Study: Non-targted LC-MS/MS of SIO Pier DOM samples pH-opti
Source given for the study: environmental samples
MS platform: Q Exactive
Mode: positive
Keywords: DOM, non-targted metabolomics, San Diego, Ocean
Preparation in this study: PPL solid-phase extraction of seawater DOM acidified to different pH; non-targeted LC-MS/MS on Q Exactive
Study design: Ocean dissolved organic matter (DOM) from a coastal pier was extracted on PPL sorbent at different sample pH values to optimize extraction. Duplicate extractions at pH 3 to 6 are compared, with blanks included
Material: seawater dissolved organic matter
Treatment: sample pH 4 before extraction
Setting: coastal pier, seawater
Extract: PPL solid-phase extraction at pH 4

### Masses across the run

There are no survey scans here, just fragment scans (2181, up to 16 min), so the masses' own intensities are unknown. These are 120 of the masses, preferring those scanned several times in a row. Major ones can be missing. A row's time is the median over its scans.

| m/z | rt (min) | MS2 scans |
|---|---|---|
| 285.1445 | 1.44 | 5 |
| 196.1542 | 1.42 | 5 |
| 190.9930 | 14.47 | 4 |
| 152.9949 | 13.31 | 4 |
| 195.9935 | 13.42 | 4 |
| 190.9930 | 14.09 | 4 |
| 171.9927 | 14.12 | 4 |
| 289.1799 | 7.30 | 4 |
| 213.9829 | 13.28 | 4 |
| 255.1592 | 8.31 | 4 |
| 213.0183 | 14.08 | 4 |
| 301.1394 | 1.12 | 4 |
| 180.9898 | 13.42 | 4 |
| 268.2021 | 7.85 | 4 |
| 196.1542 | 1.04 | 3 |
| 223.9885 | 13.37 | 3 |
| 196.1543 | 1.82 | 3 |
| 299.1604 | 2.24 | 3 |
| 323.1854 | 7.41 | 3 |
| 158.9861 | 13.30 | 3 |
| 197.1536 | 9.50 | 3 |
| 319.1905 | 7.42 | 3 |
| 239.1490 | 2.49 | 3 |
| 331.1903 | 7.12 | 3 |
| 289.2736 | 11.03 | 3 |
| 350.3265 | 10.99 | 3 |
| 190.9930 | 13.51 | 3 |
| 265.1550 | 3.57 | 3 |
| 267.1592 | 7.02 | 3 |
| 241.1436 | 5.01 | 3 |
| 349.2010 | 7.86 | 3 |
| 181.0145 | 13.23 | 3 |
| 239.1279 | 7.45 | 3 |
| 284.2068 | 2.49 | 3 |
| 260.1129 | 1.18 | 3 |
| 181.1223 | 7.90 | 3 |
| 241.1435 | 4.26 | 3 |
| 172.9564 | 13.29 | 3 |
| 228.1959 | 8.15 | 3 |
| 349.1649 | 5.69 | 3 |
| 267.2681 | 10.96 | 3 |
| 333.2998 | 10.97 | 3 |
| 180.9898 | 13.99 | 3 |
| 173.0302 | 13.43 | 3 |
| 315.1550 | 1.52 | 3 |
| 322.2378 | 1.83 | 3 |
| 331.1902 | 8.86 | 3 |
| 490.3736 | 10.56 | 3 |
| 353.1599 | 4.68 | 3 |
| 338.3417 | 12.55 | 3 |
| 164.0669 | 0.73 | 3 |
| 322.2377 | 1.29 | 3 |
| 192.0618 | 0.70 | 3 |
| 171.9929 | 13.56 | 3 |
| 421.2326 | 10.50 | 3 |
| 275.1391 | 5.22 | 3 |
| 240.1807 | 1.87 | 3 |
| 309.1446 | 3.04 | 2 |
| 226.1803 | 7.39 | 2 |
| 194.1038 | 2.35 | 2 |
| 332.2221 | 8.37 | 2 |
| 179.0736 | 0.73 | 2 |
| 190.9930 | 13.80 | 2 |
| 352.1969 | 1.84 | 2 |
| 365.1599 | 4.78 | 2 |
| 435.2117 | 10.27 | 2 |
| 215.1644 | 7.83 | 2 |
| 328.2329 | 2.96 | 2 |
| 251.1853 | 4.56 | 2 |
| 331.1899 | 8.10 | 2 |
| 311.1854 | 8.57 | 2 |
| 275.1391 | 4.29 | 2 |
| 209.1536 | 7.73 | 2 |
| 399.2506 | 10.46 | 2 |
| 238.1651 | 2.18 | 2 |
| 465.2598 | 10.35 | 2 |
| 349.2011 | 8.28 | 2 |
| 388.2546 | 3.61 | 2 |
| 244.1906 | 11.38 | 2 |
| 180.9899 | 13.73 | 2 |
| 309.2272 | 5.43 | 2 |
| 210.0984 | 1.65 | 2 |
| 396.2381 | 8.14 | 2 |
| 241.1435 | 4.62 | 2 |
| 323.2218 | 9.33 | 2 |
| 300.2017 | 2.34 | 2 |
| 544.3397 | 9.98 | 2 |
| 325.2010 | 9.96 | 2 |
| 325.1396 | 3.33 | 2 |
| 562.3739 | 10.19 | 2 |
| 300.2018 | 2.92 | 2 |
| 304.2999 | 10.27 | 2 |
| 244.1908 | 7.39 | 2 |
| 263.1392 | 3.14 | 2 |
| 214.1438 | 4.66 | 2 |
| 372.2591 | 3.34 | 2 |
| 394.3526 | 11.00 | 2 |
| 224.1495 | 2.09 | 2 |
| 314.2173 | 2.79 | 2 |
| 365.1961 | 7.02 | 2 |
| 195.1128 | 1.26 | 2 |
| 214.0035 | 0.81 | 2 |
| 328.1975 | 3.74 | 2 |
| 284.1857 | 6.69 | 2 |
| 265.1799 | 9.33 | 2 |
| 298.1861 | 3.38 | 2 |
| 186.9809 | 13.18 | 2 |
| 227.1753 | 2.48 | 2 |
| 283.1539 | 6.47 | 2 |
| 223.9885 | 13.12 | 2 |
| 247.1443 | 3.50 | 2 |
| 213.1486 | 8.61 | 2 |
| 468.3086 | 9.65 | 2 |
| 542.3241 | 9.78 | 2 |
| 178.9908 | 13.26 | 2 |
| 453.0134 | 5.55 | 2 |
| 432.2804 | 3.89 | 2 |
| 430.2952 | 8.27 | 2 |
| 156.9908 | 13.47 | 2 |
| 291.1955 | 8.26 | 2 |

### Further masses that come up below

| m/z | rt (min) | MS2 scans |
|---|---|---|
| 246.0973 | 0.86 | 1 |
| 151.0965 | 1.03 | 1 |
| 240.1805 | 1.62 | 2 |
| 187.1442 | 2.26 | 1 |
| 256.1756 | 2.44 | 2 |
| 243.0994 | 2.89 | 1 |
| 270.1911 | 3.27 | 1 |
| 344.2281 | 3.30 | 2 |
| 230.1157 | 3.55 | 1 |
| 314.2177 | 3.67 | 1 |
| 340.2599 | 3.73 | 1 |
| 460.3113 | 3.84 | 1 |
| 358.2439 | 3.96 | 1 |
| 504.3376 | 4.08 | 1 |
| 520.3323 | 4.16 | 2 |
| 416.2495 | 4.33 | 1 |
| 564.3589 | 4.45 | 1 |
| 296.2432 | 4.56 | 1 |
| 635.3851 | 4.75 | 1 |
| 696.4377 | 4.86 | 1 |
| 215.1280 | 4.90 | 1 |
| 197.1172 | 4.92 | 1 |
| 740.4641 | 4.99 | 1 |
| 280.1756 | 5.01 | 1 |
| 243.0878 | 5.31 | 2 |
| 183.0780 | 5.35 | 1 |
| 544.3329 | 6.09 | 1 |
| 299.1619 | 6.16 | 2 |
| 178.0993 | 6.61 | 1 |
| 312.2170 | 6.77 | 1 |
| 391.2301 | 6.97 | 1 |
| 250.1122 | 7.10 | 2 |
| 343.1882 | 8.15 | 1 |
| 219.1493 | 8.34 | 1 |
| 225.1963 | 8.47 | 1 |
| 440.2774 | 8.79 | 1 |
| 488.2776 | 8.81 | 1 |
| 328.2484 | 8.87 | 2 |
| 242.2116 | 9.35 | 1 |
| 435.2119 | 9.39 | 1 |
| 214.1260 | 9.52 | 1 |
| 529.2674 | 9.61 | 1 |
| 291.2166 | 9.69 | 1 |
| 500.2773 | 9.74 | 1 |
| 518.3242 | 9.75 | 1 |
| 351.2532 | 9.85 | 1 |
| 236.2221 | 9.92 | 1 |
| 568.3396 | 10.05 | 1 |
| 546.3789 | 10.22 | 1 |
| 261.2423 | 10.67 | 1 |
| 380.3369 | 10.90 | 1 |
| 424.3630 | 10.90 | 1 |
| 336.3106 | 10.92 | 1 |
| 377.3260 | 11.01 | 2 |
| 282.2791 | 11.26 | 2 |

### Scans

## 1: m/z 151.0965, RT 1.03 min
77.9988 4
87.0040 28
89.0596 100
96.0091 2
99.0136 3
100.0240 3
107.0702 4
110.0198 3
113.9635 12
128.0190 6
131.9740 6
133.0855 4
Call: [M+H]+ of C6H14O4, probably Triethylene glycol, OCCOCCOCCO. Likely class: Organooxygen compounds.
Assigned peaks:
  107.0702 C4H11O3+ loss of C2H4O
  89.0596 C4H9O2+ from *CCOCCO
Candidates for C6H14O4 [M+H]+, with the chance of each:
  Triethylene glycol, OCCOCCOCCO (72%)
  none of these (28%)

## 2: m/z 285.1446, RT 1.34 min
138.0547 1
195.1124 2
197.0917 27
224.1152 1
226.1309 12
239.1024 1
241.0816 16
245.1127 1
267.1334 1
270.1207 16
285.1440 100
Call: [M+H]+, C13H20N2O5, CC=CNC1=C(OC)C(=NCC(=O)O)CC(O)(CO)C1, Palythene [level 2] Ambiguous: CCC=NC1=C(OC)C(=NCC(=O)O)CC(O)(CO)C1 fits too. Class: Organic acids and derivatives / Carboxylic acids and derivatives.
Assigned peaks:
  285.1440 C13H21N2O5+ (precursor)
  270.1207 C12H18N2O5+•
  267.1334 C13H19N2O4+ loss of H2O
  241.0816 C10H13N2O5+ loss of C3H8
  239.1024 C11H15N2O4+ loss of C2H6O
  226.1309 C11H18N2O3+•
  197.0917 C9H13N2O3+ loss of C4H8O2
  195.1124 C10H15N2O2+ loss of C3H6O3
  138.0547 C7H8NO2+

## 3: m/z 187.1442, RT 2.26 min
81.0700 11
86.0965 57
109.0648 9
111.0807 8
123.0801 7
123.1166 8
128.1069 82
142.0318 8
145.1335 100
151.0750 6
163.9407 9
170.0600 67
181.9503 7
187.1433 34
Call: [M+H]+ of C9H18N2O2, probably N-(5-acetamidopentyl)acetamide, CC(=O)NCCCCCNC(C)=O. Likely class: Carboxylic acids and derivatives.
Assigned peaks:
  187.1433 C9H19N2O2+ (precursor)
  145.1335 C7H17N2O+ loss of C2H2O
  128.1069 C7H14NO+ from *CCCCCNC(C)=O
  123.0801 C8H11O+
  111.0807 C7H11O+ loss of C2H8N2O
  109.0648 C7H9O+
  86.0965 C5H12N+
  81.0700 C6H9+
Candidates for C9H18N2O2 [M+H]+, with the chance of each:
  N-(5-acetamidopentyl)acetamide, CC(=O)NCCCCCNC(C)=O (72%)
  none of these (28%)

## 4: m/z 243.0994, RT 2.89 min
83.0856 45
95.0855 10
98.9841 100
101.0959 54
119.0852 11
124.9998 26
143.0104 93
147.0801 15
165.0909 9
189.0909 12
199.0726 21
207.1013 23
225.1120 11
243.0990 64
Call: Tentatively 2-butoxyethyl 2-hydroxyethyl hydrogen phosphate, CCCCOCCOP(=O)(O)OCCO (C8H19O6P, [M+H]+). Likely class: Organic phosphoric acids and derivatives.
Assigned peaks:
  243.0990 C8H20O6P+ (precursor)
  199.0726 C6H16O5P+ loss of C2H4O
  143.0104 C2H8O5P+
  124.9998 C2H6O4P+
  101.0959 C6H13O+
  98.9841 H4O4P+
  95.0855 C7H11+
  83.0856 C6H11+
Candidates for C8H19O6P [M+H]+, with the chance of each:
  2-butoxyethyl 2-hydroxyethyl hydrogen phosphate, CCCCOCCOP(=O)(O)OCCO (60%)
  none of these (40%)

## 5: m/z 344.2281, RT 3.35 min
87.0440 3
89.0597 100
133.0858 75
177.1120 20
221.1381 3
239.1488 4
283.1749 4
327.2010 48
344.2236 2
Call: Best structure, with high confidence: heptaethylene glycol, OCCOCCOCCOCCOCCOCCOCCO (C14H30O8, [M+NH4]+). Likely class: Organooxygen compounds.
Assigned peaks:
  344.2236 C14H34NO8+ (precursor)
  327.2010 C14H31O8+ loss of NH3
  283.1749 C12H27O7+ from *OCCOCCOCCOCCOCCOCCO
  177.1120 C8H17O4+ from *CCOCCOCCOCCO
  133.0858 C6H13O3+ from *CCOCCOCCO
  89.0597 C4H9O2+ from *CCOCCO
Candidates for C14H30O8 [M+NH4]+, with the chance of each:
  heptaethylene glycol, OCCOCCOCCOCCOCCOCCOCCO (96%)
  none of these (4%)

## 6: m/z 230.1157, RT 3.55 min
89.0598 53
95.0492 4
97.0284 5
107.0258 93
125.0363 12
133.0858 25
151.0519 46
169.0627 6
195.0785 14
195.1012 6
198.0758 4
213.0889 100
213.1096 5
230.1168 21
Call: [M+NH4]+ of C8H17ClO4, probably 2-[2-[2-(2-chloroethoxy)ethoxy]ethoxy]ethanol, OCCOCCOCCOCCCl. Likely class: Organooxygen compounds.
Assigned peaks:
  230.1168 C8H21ClNO4+ (precursor)
  213.0889 C8H18ClO4+ loss of NH3
  195.0785 C8H16ClO3+ loss of H2O + NH3
  169.0627 C6H14ClO3+ from *OCCOCCOCCCl
  151.0519 C6H12ClO2+ from *CCOCCOCCCl
  133.0858 C6H13O3+ from *CCOCCOCCO
  125.0363 C4H10ClO2+ from *OCCOCCCl
  107.0258 C4H8ClO+ from *CCOCCCl
  95.0492 C6H7O+
  89.0598 C4H9O2+ from *CCOCCO
Candidates for C8H17ClO4 [M+NH4]+, with the chance of each:
  2-[2-[2-(2-chloroethoxy)ethoxy]ethoxy]ethanol, OCCOCCOCCOCCCl (71%)
  none of these (29%)

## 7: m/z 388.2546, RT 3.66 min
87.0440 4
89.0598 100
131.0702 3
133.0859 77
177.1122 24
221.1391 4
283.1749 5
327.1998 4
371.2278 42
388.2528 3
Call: Best structure, with high confidence: Octaethylene glycol, OCCOCCOCCOCCOCCOCCOCCOCCO (C16H34O9, [M+NH4]+).
Assigned peaks:
  388.2528 C16H38NO9+ (precursor)
  371.2278 C16H35O9+ loss of NH3
  283.1749 C12H27O7+ from *OCCOCCOCCOCCOCCOCCO
  177.1122 C8H17O4+ from *CCOCCOCCOCCO
  133.0859 C6H13O3+ from *CCOCCOCCO
  89.0598 C4H9O2+ from *CCOCCO
Candidates for C16H34O9 [M+NH4]+, with the chance of each:
  Octaethylene glycol, OCCOCCOCCOCCOCCOCCOCCOCCO (92%)
  none of these (8%)

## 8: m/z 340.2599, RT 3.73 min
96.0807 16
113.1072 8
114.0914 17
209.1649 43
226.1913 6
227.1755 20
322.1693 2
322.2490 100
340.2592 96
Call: [M+H]+ of C18H33N3O3, probably O=C1CCCCCNC(=O)CCCCCNC(=O)CCCCCN1. Likely class: Lactams.
Assigned peaks:
  340.2592 C18H34N3O3+ (precursor)
  322.2490 C18H32N3O2+ loss of H2O
  227.1755 C12H23N2O2+
  226.1913 C12H24N3O+
  209.1649 C12H21N2O+
  114.0914 C6H12NO+
  113.1072 C6H13N2+
  96.0807 C6H10N+
Candidates for C18H33N3O3 [M+H]+, with the chance of each:
  O=C1CCCCCNC(=O)CCCCCNC(=O)CCCCCN1 (75%)
  none of these (25%)

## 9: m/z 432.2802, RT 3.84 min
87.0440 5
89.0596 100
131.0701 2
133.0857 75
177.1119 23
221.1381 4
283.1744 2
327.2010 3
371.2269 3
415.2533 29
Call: [M+NH4]+ of C18H38O10, probably Nonaethylene glycol, OCCOCCOCCOCCOCCOCCOCCOCCOCCO. Likely class: Organooxygen compounds.
Assigned peaks:
  415.2533 C18H39O10+ loss of NH3
  221.1381 C10H21O5+ from *CCOCCOCCOCCOCCO
  177.1119 C8H17O4+ from *CCOCCOCCOCCO
  133.0857 C6H13O3+ from *CCOCCOCCO
  89.0596 C4H9O2+ from *CCOCCO
  87.0440 C4H7O2+
Candidates for C18H38O10 [M+NH4]+, with the chance of each:
  Nonaethylene glycol, OCCOCCOCCOCCOCCOCCOCCOCCOCCO (88%)
  none of these (12%)

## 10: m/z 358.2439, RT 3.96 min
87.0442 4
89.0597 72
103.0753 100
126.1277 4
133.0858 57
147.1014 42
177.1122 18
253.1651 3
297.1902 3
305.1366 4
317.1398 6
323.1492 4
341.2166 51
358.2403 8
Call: [M+NH4]+ of C15H32O8, probably COCCOCCOCCOCCOCCOCCOCCO. Likely class: Organooxygen compounds.
Assigned peaks:
  358.2403 C15H36NO8+ (precursor)
  341.2166 C15H33O8+ loss of NH3
  177.1122 C8H17O4+
  147.1014 C7H15O3+ from *CCOCCOCCOC
  133.0858 C6H13O3+
  103.0753 C5H11O2+ from *CCOCCOC
  89.0597 C4H9O2+
  87.0442 C4H7O2+
Candidates for C15H32O8 [M+NH4]+, with the chance of each:
  COCCOCCOCCOCCOCCOCCOCCO (75%)
  none of these (25%)

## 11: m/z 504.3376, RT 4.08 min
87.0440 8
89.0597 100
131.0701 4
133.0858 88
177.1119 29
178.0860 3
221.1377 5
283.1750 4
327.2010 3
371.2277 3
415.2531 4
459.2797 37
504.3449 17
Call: Tentatively CCOCCOCCOCCOCCOCCOCCOCCOCCOCCOCCO (C22H46O11, [M+NH4]+).
Assigned peaks:
  459.2797 C20H43O11+ loss of C2H7N
  221.1377 C10H21O5+
  177.1119 C8H17O4+
  133.0858 C6H13O3+
  131.0701 C6H11O3+
  89.0597 C4H9O2+
  87.0440 C4H7O2+
Candidates for C22H46O11 [M+NH4]+, with the chance of each:
  CCOCCOCCOCCOCCOCCOCCOCCOCCOCCOCCO (64%)
  OCCOCCOCCOCCOCCCCOCCOCCOCCOCCOCCO (3%)
  none of these (33%)

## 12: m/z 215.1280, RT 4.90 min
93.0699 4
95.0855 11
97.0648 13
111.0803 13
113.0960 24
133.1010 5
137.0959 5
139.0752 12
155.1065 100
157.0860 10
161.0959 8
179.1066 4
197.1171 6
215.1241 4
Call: Tentatively 8,10-dioxoundecanoic acid, CC(=O)CC(=O)CCCCCCC(=O)O (C11H18O4, [M+H]+). Likely class: Keto acids and derivatives.
Assigned peaks:
  197.1171 C11H17O3+ loss of H2O
  179.1066 C11H15O2+ loss of 2 H2O
  161.0959 C11H13O+ loss of 3 H2O
  157.0860 C8H13O3+ loss of C3H6O
  155.1065 C9H15O2+ loss of C2H4O2
  139.0752 C8H11O2+ loss of C3H8O2
  137.0959 C9H13O+ loss of C2H6O3
  133.1010 C10H13+
  113.0960 C7H13O+
  111.0803 C7H11O+
  97.0648 C6H9O+
  95.0855 C7H11+
  93.0699 C7H9+
Candidates for C11H18O4 [M+H]+, with the chance of each:
  8,10-dioxoundecanoic acid, CC(=O)CC(=O)CCCCCCC(=O)O (60%)
  6,8-dioxononyl acetate, CC(=O)CC(=O)CCCCCOC(C)=O (3%)
  none of these (37%)

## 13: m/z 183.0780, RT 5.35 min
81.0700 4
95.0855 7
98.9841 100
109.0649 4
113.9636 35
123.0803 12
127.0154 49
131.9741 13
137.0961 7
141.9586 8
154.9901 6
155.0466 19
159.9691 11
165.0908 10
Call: Best structure, with high confidence: Triethyl phosphate, CCOP(=O)(OCC)OCC (C6H15O4P, [M+H]+). Likely class: Organic phosphoric acids and derivatives.
Assigned peaks:
  155.0466 C4H12O4P+ loss of C2H4
  127.0154 C2H8O4P+ loss of C4H8
  98.9841 H4O4P+ loss of C6H12
  81.0700 C6H9+
Candidates for C6H15O4P [M+H]+, with the chance of each:
  Triethyl phosphate, CCOP(=O)(OCC)OCC (93%)
  none of these (7%)

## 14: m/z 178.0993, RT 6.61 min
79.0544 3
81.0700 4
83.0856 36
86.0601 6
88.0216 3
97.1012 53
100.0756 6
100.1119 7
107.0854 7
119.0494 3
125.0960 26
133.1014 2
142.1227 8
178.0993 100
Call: Tentatively 8-chlorooctanamide, NC(=O)CCCCCCCCl (C8H16ClNO, [M+H]+).
Assigned peaks:
  178.0993 C8H17ClNO+ (precursor)
  142.1227 C8H16NO+ loss of HCl
  100.1119 C6H14N+ loss of C2H3ClO
  100.0756 C5H10NO+ loss of C3H7Cl
  97.1012 C7H13+ loss of CH4ClNO
  86.0601 C4H8NO+ loss of C4H9Cl
  83.0856 C6H11+ loss of C2H6ClNO
  81.0700 C6H9+
  79.0544 C6H7+
Candidates for C8H16ClNO [M+H]+, with the chance of each:
  8-chlorooctanamide, NC(=O)CCCCCCCCl (64%)
  none of these (36%)

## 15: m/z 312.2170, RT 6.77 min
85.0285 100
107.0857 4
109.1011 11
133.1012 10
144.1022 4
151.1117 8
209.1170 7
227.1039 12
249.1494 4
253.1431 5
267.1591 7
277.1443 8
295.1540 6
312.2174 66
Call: [M+H]+ of CAR 10:2, C17H29NO4 (rule-based lipid annotation). Double-bond position and branching are not determined.
Assigned peaks:
  312.2174 C17H30NO4+ (precursor)
  267.1591 C15H23O4+ loss of C2H7N
  253.1431 C14H21O4+ loss of C3H9N
  209.1170 C12H17O3+
  151.1117 C10H15O+
  133.1012 C10H13+
  109.1011 C8H13+
  107.0857 C8H11+
  85.0285 C4H5O2+

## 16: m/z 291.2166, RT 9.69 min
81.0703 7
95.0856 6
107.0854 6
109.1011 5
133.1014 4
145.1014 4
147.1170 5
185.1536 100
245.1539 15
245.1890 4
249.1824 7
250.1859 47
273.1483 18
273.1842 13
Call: [M+H]+ of C15H30O5; a weak lead is 2-[2-(2-hydroxyethoxy)ethoxy]ethyl nonanoate, CCCCCCCCC(=O)OCCOCCOCCO or something close to it. Likely class: Fatty Acyls.
Assigned peaks:
  185.1536 C11H21O2+
  147.1170 C11H15+
  145.1014 C11H13+
  133.1014 C10H13+
  109.1011 C8H13+
  107.0854 C8H11+
  95.0856 C7H11+
  81.0703 C6H9+
Candidates for C15H30O5 [M+H]+, with the chance of each:
  2-[2-(2-hydroxyethoxy)ethoxy]ethyl nonanoate, CCCCCCCCC(=O)OCCOCCOCCO (42%)
  none of these (58%)

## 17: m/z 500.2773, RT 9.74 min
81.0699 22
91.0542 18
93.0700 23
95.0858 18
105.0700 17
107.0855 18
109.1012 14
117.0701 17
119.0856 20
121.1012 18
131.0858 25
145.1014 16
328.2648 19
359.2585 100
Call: Lipid: LPE 20:5 (C25H42NO7P, [M+H]+). The chain is known only by its carbons and double bonds.
Assigned peaks:
  359.2585 C23H35O3+
  145.1014 C11H13+
  131.0858 C10H11+
  121.1012 C9H13+
  119.0856 C9H11+
  117.0701 C9H9+
  109.1012 C8H13+
  107.0855 C8H11+
  105.0700 C8H9+
  95.0858 C7H11+
  93.0700 C7H9+
  91.0542 C7H7+
  81.0699 C6H9+

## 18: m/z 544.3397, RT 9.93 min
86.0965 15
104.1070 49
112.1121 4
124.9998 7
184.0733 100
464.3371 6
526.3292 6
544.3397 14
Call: Level 3: LPC 20:4 | C28H50NO7P | [M+H]+.
Assigned peaks:
  544.3397 C28H51NO7P+ (precursor)
  526.3292 C28H49NO6P+ loss of H2O
  184.0733 C5H15NO4P+
  124.9998 C2H6O4P+
  112.1121 C7H14N+
  104.1070 C5H14NO+
  86.0965 C5H12N+

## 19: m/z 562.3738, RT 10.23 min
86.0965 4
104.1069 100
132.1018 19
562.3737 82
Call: [M+H]+ of C32H51NO7; a weak lead is LDGCC 22:6, CCC=CCC=CCC=CCC=CCC=CCC=CCCC(=O)OCC(O)COC(OCC[N+](C)(C)C)C(=O)[O-] or something close to it. Likely class: Glycerolipids.
Assigned peaks:
  562.3737 C32H52NO7+ (precursor)
  132.1018 C6H14NO2+
  104.1069 C5H14NO+

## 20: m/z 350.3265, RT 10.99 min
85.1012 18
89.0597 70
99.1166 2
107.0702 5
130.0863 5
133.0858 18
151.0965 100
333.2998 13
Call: [M+NH4]+ of C19H40O4; a weak lead is 2-[2-(2-tridecoxyethoxy)ethoxy]ethanol, CCCCCCCCCCCCCOCCOCCOCCO or something close to it. Likely class: Organooxygen compounds.
Assigned peaks:
  333.2998 C19H41O4+ loss of NH3
  151.0965 C6H15O4+
  107.0702 C4H11O3+
  85.1012 C6H13+

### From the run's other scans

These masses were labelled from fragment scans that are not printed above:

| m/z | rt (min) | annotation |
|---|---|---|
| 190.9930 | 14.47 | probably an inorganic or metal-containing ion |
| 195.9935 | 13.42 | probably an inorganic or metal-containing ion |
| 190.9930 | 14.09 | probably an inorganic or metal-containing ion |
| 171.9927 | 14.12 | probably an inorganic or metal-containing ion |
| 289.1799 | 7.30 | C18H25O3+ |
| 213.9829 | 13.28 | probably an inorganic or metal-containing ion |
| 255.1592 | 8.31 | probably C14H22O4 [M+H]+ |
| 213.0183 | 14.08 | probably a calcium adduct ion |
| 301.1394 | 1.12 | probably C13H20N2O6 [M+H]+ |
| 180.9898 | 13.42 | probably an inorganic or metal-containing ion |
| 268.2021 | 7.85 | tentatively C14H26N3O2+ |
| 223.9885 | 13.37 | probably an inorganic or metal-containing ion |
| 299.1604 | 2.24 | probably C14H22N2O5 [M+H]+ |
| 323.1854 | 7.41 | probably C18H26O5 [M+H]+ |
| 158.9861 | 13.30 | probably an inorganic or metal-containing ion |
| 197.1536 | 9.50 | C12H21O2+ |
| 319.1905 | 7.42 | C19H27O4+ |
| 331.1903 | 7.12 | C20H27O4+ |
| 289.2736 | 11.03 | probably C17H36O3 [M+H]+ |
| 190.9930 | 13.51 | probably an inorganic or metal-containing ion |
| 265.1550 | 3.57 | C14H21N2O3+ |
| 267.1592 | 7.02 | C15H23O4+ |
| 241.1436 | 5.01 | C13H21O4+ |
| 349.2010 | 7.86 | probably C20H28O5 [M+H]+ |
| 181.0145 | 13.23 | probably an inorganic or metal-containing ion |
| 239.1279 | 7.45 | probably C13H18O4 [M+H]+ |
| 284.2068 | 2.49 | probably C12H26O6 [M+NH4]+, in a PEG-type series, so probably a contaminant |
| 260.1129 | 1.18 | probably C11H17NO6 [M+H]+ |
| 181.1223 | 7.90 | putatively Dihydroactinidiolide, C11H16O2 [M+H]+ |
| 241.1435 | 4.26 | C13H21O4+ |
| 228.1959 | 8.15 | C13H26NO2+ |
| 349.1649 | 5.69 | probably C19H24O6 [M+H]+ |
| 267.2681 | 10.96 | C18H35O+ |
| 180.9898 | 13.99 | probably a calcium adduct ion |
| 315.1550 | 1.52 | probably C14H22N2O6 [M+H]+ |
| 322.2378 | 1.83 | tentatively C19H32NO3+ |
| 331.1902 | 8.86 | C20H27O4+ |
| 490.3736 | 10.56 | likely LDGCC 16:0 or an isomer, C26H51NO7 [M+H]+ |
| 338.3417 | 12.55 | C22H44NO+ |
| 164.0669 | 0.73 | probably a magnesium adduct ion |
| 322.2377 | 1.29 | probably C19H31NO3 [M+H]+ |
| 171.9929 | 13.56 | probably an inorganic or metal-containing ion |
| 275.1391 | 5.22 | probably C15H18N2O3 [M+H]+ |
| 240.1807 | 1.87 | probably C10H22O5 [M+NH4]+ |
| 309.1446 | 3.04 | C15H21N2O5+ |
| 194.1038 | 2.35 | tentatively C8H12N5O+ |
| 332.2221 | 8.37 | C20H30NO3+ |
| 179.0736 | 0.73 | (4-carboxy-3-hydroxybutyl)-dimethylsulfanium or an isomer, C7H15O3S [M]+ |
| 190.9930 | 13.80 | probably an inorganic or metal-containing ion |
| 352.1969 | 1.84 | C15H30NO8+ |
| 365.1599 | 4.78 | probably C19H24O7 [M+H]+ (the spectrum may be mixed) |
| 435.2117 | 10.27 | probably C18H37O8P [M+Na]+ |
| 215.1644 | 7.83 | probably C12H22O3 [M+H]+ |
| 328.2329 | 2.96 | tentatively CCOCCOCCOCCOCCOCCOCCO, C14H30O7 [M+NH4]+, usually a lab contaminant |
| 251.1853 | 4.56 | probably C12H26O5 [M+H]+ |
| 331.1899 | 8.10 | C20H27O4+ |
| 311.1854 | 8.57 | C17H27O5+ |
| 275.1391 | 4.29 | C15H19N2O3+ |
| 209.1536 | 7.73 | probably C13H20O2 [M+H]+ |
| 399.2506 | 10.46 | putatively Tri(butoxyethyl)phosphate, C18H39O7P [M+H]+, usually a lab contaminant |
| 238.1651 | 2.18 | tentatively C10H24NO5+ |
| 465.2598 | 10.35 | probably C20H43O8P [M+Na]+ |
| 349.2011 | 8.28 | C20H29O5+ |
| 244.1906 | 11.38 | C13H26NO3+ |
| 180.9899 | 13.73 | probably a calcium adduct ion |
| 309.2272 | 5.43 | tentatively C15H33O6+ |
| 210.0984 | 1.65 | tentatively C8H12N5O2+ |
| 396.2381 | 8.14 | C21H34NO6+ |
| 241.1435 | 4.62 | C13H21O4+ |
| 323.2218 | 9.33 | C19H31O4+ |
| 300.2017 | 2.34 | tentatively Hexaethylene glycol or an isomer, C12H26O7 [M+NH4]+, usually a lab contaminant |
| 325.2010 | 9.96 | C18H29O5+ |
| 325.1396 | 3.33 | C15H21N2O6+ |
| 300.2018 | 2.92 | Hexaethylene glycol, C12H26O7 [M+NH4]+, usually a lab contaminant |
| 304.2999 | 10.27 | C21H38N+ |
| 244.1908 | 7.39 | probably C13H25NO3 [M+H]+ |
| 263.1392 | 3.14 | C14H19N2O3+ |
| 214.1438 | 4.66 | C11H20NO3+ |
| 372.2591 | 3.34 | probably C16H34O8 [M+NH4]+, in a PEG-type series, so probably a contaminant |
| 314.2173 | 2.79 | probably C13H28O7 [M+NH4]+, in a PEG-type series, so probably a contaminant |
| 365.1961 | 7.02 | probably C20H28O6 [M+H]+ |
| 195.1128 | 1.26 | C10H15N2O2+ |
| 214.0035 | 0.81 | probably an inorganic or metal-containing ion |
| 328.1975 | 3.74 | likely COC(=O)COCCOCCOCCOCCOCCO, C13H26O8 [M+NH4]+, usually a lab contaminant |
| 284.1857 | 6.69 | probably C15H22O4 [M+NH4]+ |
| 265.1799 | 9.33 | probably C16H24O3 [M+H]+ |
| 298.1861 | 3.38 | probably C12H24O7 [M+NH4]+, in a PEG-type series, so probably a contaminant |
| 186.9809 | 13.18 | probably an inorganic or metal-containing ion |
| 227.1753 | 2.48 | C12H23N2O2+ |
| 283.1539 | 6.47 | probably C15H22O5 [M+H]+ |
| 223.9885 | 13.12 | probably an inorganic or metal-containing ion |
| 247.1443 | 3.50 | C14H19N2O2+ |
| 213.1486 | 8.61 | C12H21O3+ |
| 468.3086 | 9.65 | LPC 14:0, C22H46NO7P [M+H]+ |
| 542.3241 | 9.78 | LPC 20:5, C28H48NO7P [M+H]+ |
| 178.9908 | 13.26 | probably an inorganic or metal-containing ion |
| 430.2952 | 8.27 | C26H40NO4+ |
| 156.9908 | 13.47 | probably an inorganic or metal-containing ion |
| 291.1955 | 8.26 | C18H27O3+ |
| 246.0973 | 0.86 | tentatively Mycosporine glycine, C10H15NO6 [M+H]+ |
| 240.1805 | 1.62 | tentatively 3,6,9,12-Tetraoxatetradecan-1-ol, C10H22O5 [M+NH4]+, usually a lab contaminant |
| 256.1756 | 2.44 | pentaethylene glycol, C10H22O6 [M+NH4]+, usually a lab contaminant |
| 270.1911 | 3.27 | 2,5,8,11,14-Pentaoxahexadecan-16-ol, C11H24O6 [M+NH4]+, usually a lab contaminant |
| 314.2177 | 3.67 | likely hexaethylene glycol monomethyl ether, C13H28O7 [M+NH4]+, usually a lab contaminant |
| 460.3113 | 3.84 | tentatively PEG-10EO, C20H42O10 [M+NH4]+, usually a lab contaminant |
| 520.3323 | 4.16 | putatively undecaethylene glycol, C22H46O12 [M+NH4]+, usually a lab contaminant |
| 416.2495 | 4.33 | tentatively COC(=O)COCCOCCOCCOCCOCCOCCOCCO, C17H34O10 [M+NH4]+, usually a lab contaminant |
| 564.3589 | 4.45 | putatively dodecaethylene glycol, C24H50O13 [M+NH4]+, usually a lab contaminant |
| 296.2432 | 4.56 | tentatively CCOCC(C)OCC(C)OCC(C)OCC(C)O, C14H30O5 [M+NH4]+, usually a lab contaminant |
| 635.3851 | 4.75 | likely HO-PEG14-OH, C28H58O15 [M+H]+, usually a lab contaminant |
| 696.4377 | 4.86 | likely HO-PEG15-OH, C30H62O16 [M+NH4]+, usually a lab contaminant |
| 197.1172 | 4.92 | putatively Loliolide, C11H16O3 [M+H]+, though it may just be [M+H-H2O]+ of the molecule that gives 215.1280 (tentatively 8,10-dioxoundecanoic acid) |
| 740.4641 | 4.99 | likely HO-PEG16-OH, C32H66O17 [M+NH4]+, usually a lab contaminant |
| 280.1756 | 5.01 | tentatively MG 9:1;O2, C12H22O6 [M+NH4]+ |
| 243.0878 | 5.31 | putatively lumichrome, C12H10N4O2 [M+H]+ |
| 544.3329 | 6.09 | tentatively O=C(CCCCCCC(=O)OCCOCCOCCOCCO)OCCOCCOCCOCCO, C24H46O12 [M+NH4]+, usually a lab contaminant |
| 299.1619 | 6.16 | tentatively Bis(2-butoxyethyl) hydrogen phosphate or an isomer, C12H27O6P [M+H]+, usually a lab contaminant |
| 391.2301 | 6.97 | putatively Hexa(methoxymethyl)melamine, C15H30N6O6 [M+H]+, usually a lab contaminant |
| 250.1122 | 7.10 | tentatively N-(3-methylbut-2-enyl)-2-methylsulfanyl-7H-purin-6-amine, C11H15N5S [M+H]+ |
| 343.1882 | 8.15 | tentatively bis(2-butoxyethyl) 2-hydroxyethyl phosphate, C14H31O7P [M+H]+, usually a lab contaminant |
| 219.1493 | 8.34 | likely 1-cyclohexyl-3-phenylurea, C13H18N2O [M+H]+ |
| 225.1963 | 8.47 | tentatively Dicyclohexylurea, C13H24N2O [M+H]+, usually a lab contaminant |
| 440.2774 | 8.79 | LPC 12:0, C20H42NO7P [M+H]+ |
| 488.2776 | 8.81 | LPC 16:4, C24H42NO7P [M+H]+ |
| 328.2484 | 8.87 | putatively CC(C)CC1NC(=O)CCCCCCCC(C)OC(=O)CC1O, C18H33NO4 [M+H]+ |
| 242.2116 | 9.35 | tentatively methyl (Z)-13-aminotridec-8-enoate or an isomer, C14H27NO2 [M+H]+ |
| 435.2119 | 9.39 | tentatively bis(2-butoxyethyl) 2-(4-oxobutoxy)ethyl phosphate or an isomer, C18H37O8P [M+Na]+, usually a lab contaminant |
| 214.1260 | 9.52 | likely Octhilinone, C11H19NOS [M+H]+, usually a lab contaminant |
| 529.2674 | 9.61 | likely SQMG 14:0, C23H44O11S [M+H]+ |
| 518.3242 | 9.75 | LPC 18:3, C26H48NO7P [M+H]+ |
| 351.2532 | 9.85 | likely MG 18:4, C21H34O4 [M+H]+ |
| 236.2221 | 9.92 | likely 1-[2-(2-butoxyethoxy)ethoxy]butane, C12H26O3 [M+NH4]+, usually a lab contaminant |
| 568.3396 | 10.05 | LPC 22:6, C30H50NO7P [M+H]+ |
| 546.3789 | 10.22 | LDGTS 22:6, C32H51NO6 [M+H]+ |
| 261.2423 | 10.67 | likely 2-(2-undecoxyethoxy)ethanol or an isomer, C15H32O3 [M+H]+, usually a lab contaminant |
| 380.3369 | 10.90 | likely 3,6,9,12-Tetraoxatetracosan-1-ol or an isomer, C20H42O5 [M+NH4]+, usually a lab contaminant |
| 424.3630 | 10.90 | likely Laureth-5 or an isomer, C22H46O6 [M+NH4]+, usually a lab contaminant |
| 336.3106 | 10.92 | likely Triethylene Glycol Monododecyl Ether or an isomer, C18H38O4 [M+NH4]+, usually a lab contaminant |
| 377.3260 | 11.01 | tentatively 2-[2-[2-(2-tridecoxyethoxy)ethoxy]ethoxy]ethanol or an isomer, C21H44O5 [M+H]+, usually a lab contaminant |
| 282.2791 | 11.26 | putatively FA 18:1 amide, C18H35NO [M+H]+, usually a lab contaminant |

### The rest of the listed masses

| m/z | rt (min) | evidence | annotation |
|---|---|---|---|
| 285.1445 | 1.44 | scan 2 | putatively Palythene or an isomer, C13H20N2O5 [M+H]+ |
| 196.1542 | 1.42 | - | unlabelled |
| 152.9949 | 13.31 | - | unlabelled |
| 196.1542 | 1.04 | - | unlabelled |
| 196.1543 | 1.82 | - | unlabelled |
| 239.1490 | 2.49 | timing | probably [M+H]+ of the molecule that gives 256.1756 (pentaethylene glycol), usually a lab contaminant |
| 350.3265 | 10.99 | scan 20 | tentatively 2-[2-(2-tridecoxyethoxy)ethoxy]ethanol or an isomer, C19H40O4 [M+NH4]+, usually a lab contaminant |
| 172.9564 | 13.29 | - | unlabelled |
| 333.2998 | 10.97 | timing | probably [M+H]+ of the molecule that gives 350.3265 (tentatively 2-[2-(2-tridecoxyethoxy)ethoxy]ethanol or an isomer), usually a lab contaminant |
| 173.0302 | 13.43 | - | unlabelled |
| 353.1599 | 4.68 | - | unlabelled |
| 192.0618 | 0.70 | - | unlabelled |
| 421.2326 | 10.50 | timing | probably [M+Na]+ of the molecule that gives 399.2506 (putatively Tri(butoxyethyl)phosphate), usually a lab contaminant |
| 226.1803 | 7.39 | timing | probably [M+H-H2O]+ of the molecule that gives 244.1908 (C13H25NO3) |
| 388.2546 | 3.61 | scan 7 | Octaethylene glycol, C16H34O9 [M+NH4]+, usually a lab contaminant |
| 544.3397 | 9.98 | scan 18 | LPC 20:4, C28H50NO7P [M+H]+ |
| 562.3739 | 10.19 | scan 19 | tentatively LDGCC 22:6 or an isomer, C32H51NO7 [M+H]+ |
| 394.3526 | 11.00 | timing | probably [M+NH4]+ of the molecule that gives 377.3260 (C21H44O5), usually a lab contaminant |
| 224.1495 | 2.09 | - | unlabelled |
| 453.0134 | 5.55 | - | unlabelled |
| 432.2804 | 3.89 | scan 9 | likely Nonaethylene glycol, C18H38O10 [M+NH4]+, usually a lab contaminant |
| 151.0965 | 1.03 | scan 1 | likely Triethylene glycol, C6H14O4 [M+H]+, usually a lab contaminant |
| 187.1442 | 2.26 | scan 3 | likely N-(5-acetamidopentyl)acetamide, C9H18N2O2 [M+H]+ |
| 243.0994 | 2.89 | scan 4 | tentatively 2-butoxyethyl 2-hydroxyethyl hydrogen phosphate, C8H19O6P [M+H]+, usually a lab contaminant |
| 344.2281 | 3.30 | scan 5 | heptaethylene glycol, C14H30O8 [M+NH4]+, usually a lab contaminant |
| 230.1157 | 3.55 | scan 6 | likely 2-[2-[2-(2-chloroethoxy)ethoxy]ethoxy]ethanol, C8H17ClO4 [M+NH4]+, usually a lab contaminant |
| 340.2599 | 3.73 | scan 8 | likely O=C1CCCCCNC(=O)CCCCCNC(=O)CCCCCN1, C18H33N3O3 [M+H]+, usually a lab contaminant |
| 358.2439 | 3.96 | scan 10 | likely COCCOCCOCCOCCOCCOCCOCCO, C15H32O8 [M+NH4]+, usually a lab contaminant |
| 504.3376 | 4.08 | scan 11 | tentatively CCOCCOCCOCCOCCOCCOCCOCCOCCOCCOCCO, C22H46O11 [M+NH4]+, usually a lab contaminant |
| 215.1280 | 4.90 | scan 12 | tentatively 8,10-dioxoundecanoic acid, C11H18O4 [M+H]+ |
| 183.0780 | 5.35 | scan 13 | Triethyl phosphate, C6H15O4P [M+H]+, usually a lab contaminant |
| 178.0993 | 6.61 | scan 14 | tentatively 8-chlorooctanamide, C8H16ClNO [M+H]+ |
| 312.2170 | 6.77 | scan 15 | CAR 10:2, C17H29NO4 [M+H]+ |
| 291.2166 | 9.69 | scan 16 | tentatively 2-[2-(2-hydroxyethoxy)ethoxy]ethyl nonanoate or an isomer, C15H30O5 [M+H]+, usually a lab contaminant |
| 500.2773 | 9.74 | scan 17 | LPE 20:5, C25H42NO7P [M+H]+ |

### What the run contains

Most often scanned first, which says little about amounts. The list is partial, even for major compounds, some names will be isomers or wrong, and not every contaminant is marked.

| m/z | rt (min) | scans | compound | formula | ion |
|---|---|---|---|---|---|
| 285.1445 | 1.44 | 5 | putatively Palythene or an isomer | C13H20N2O5 | [M+H]+ |
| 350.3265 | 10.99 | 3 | tentatively 2-[2-(2-tridecoxyethoxy)ethoxy]ethanol or an isomer, usually a lab contaminant | C19H40O4 | [M+NH4]+ |
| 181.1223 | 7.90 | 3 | putatively Dihydroactinidiolide | C11H16O2 | [M+H]+ |
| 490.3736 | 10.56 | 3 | likely LDGCC 16:0 or an isomer | C26H51NO7 | [M+H]+ |
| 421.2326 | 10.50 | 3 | putatively Tri(butoxyethyl)phosphate, usually a lab contaminant | C18H39O7P | probably [M+Na]+ |
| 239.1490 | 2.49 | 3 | pentaethylene glycol, usually a lab contaminant | C10H22O6 | probably [M+H]+ |
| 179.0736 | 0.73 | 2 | (4-carboxy-3-hydroxybutyl)-dimethylsulfanium or an isomer | C7H15O3S | [M]+ |
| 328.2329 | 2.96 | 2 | tentatively CCOCCOCCOCCOCCOCCOCCO, usually a lab contaminant | C14H30O7 | [M+NH4]+ |
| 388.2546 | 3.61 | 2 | Octaethylene glycol, usually a lab contaminant | C16H34O9 | [M+NH4]+ |
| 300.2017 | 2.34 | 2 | tentatively Hexaethylene glycol or an isomer, usually a lab contaminant | C12H26O7 | [M+NH4]+ |
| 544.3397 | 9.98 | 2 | LPC 20:4 | C28H50NO7P | [M+H]+ |
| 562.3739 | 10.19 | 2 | tentatively LDGCC 22:6 or an isomer | C32H51NO7 | [M+H]+ |
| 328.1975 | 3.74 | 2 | likely COC(=O)COCCOCCOCCOCCOCCO, usually a lab contaminant | C13H26O8 | [M+NH4]+ |
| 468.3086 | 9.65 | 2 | LPC 14:0 | C22H46NO7P | [M+H]+ |
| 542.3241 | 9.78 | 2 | LPC 20:5 | C28H48NO7P | [M+H]+ |
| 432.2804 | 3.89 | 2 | likely Nonaethylene glycol, usually a lab contaminant | C18H38O10 | [M+NH4]+ |
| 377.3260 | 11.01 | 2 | tentatively 2-[2-[2-(2-tridecoxyethoxy)ethoxy]ethoxy]ethanol or an isomer, usually a lab contaminant | C21H44O5 | [M+H]+ |
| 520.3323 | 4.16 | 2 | putatively undecaethylene glycol, usually a lab contaminant | C22H46O12 | [M+NH4]+ |
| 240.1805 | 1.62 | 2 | tentatively 3,6,9,12-Tetraoxatetradecan-1-ol, usually a lab contaminant | C10H22O5 | [M+NH4]+ |
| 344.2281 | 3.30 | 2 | heptaethylene glycol, usually a lab contaminant | C14H30O8 | [M+NH4]+ |
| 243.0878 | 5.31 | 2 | putatively lumichrome | C12H10N4O2 | [M+H]+ |
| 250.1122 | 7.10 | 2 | tentatively N-(3-methylbut-2-enyl)-2-methylsulfanyl-7H-purin-6-amine | C11H15N5S | [M+H]+ |
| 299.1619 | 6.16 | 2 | tentatively Bis(2-butoxyethyl) hydrogen phosphate or an isomer, usually a lab contaminant | C12H27O6P | [M+H]+ |
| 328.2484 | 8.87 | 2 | putatively CC(C)CC1NC(=O)CCCCCCCC(C)OC(=O)CC1O | C18H33NO4 | [M+H]+ |
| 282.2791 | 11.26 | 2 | putatively FA 18:1 amide, usually a lab contaminant | C18H35NO | [M+H]+ |
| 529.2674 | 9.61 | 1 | likely SQMG 14:0 | C23H44O11S | [M+H]+ |
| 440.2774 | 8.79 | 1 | LPC 12:0 | C20H42NO7P | [M+H]+ |
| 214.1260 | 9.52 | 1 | likely Octhilinone, usually a lab contaminant | C11H19NOS | [M+H]+ |
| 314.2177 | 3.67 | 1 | likely hexaethylene glycol monomethyl ether, usually a lab contaminant | C13H28O7 | [M+NH4]+ |
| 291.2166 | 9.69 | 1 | tentatively 2-[2-(2-hydroxyethoxy)ethoxy]ethyl nonanoate or an isomer, usually a lab contaminant | C15H30O5 | [M+H]+ |
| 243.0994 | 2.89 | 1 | tentatively 2-butoxyethyl 2-hydroxyethyl hydrogen phosphate, usually a lab contaminant | C8H19O6P | [M+H]+ |
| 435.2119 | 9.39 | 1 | tentatively bis(2-butoxyethyl) 2-(4-oxobutoxy)ethyl phosphate or an isomer, usually a lab contaminant | C18H37O8P | [M+Na]+ |
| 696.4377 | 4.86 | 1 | likely HO-PEG15-OH, usually a lab contaminant | C30H62O16 | [M+NH4]+ |
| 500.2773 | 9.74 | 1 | LPE 20:5 | C25H42NO7P | [M+H]+ |
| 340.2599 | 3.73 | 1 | likely O=C1CCCCCNC(=O)CCCCCNC(=O)CCCCCN1, usually a lab contaminant | C18H33N3O3 | [M+H]+ |
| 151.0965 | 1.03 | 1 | likely Triethylene glycol, usually a lab contaminant | C6H14O4 | [M+H]+ |
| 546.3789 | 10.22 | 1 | LDGTS 22:6 | C32H51NO6 | [M+H]+ |
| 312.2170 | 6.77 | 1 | CAR 10:2 | C17H29NO4 | [M+H]+ |
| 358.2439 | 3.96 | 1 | likely COCCOCCOCCOCCOCCOCCOCCO, usually a lab contaminant | C15H32O8 | [M+NH4]+ |
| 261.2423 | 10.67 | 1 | likely 2-(2-undecoxyethoxy)ethanol or an isomer, usually a lab contaminant | C15H32O3 | [M+H]+ |
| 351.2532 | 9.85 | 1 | likely MG 18:4 | C21H34O4 | [M+H]+ |
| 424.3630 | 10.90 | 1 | likely Laureth-5 or an isomer, usually a lab contaminant | C22H46O6 | [M+NH4]+ |
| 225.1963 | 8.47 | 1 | tentatively Dicyclohexylurea, usually a lab contaminant | C13H24N2O | [M+H]+ |
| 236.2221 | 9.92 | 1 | likely 1-[2-(2-butoxyethoxy)ethoxy]butane, usually a lab contaminant | C12H26O3 | [M+NH4]+ |
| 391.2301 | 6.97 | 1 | putatively Hexa(methoxymethyl)melamine, usually a lab contaminant | C15H30N6O6 | [M+H]+ |
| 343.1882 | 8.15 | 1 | tentatively bis(2-butoxyethyl) 2-hydroxyethyl phosphate, usually a lab contaminant | C14H31O7P | [M+H]+ |
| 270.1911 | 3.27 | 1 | 2,5,8,11,14-Pentaoxahexadecan-16-ol, usually a lab contaminant | C11H24O6 | [M+NH4]+ |
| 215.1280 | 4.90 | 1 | tentatively 8,10-dioxoundecanoic acid | C11H18O4 | [M+H]+ |
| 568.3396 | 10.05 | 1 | LPC 22:6 | C30H50NO7P | [M+H]+ |
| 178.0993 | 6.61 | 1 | tentatively 8-chlorooctanamide | C8H16ClNO | [M+H]+ |
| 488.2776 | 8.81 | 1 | LPC 16:4 | C24H42NO7P | [M+H]+ |
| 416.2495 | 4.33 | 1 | tentatively COC(=O)COCCOCCOCCOCCOCCOCCOCCO, usually a lab contaminant | C17H34O10 | [M+NH4]+ |
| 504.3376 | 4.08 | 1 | tentatively CCOCCOCCOCCOCCOCCOCCOCCOCCOCCOCCO, usually a lab contaminant | C22H46O11 | [M+NH4]+ |
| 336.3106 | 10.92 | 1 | likely Triethylene Glycol Monododecyl Ether or an isomer, usually a lab contaminant | C18H38O4 | [M+NH4]+ |
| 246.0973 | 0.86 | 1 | tentatively Mycosporine glycine | C10H15NO6 | [M+H]+ |
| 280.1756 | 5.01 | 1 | tentatively MG 9:1;O2 | C12H22O6 | [M+NH4]+ |
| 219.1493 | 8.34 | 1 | likely 1-cyclohexyl-3-phenylurea | C13H18N2O | [M+H]+ |
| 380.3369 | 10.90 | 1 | likely 3,6,9,12-Tetraoxatetracosan-1-ol or an isomer, usually a lab contaminant | C20H42O5 | [M+NH4]+ |
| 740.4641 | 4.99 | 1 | likely HO-PEG16-OH, usually a lab contaminant | C32H66O17 | [M+NH4]+ |
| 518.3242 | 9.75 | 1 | LPC 18:3 | C26H48NO7P | [M+H]+ |
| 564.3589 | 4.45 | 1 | putatively dodecaethylene glycol, usually a lab contaminant | C24H50O13 | [M+NH4]+ |
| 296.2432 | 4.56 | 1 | tentatively CCOCC(C)OCC(C)OCC(C)OCC(C)O, usually a lab contaminant | C14H30O5 | [M+NH4]+ |
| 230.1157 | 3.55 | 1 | likely 2-[2-[2-(2-chloroethoxy)ethoxy]ethoxy]ethanol, usually a lab contaminant | C8H17ClO4 | [M+NH4]+ |
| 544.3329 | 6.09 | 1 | tentatively O=C(CCCCCCC(=O)OCCOCCOCCOCCO)OCCOCCOCCOCCO, usually a lab contaminant | C24H46O12 | [M+NH4]+ |
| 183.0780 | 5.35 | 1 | Triethyl phosphate, usually a lab contaminant | C6H15O4P | [M+H]+ |
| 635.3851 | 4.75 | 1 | likely HO-PEG14-OH, usually a lab contaminant | C28H58O15 | [M+H]+ |
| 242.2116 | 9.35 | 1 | tentatively methyl (Z)-13-aminotridec-8-enoate or an isomer | C14H27NO2 | [M+H]+ |
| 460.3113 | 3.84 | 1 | tentatively PEG-10EO, usually a lab contaminant | C20H42O10 | [M+NH4]+ |
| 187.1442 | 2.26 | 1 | likely N-(5-acetamidopentyl)acetamide | C9H18N2O2 | [M+H]+ |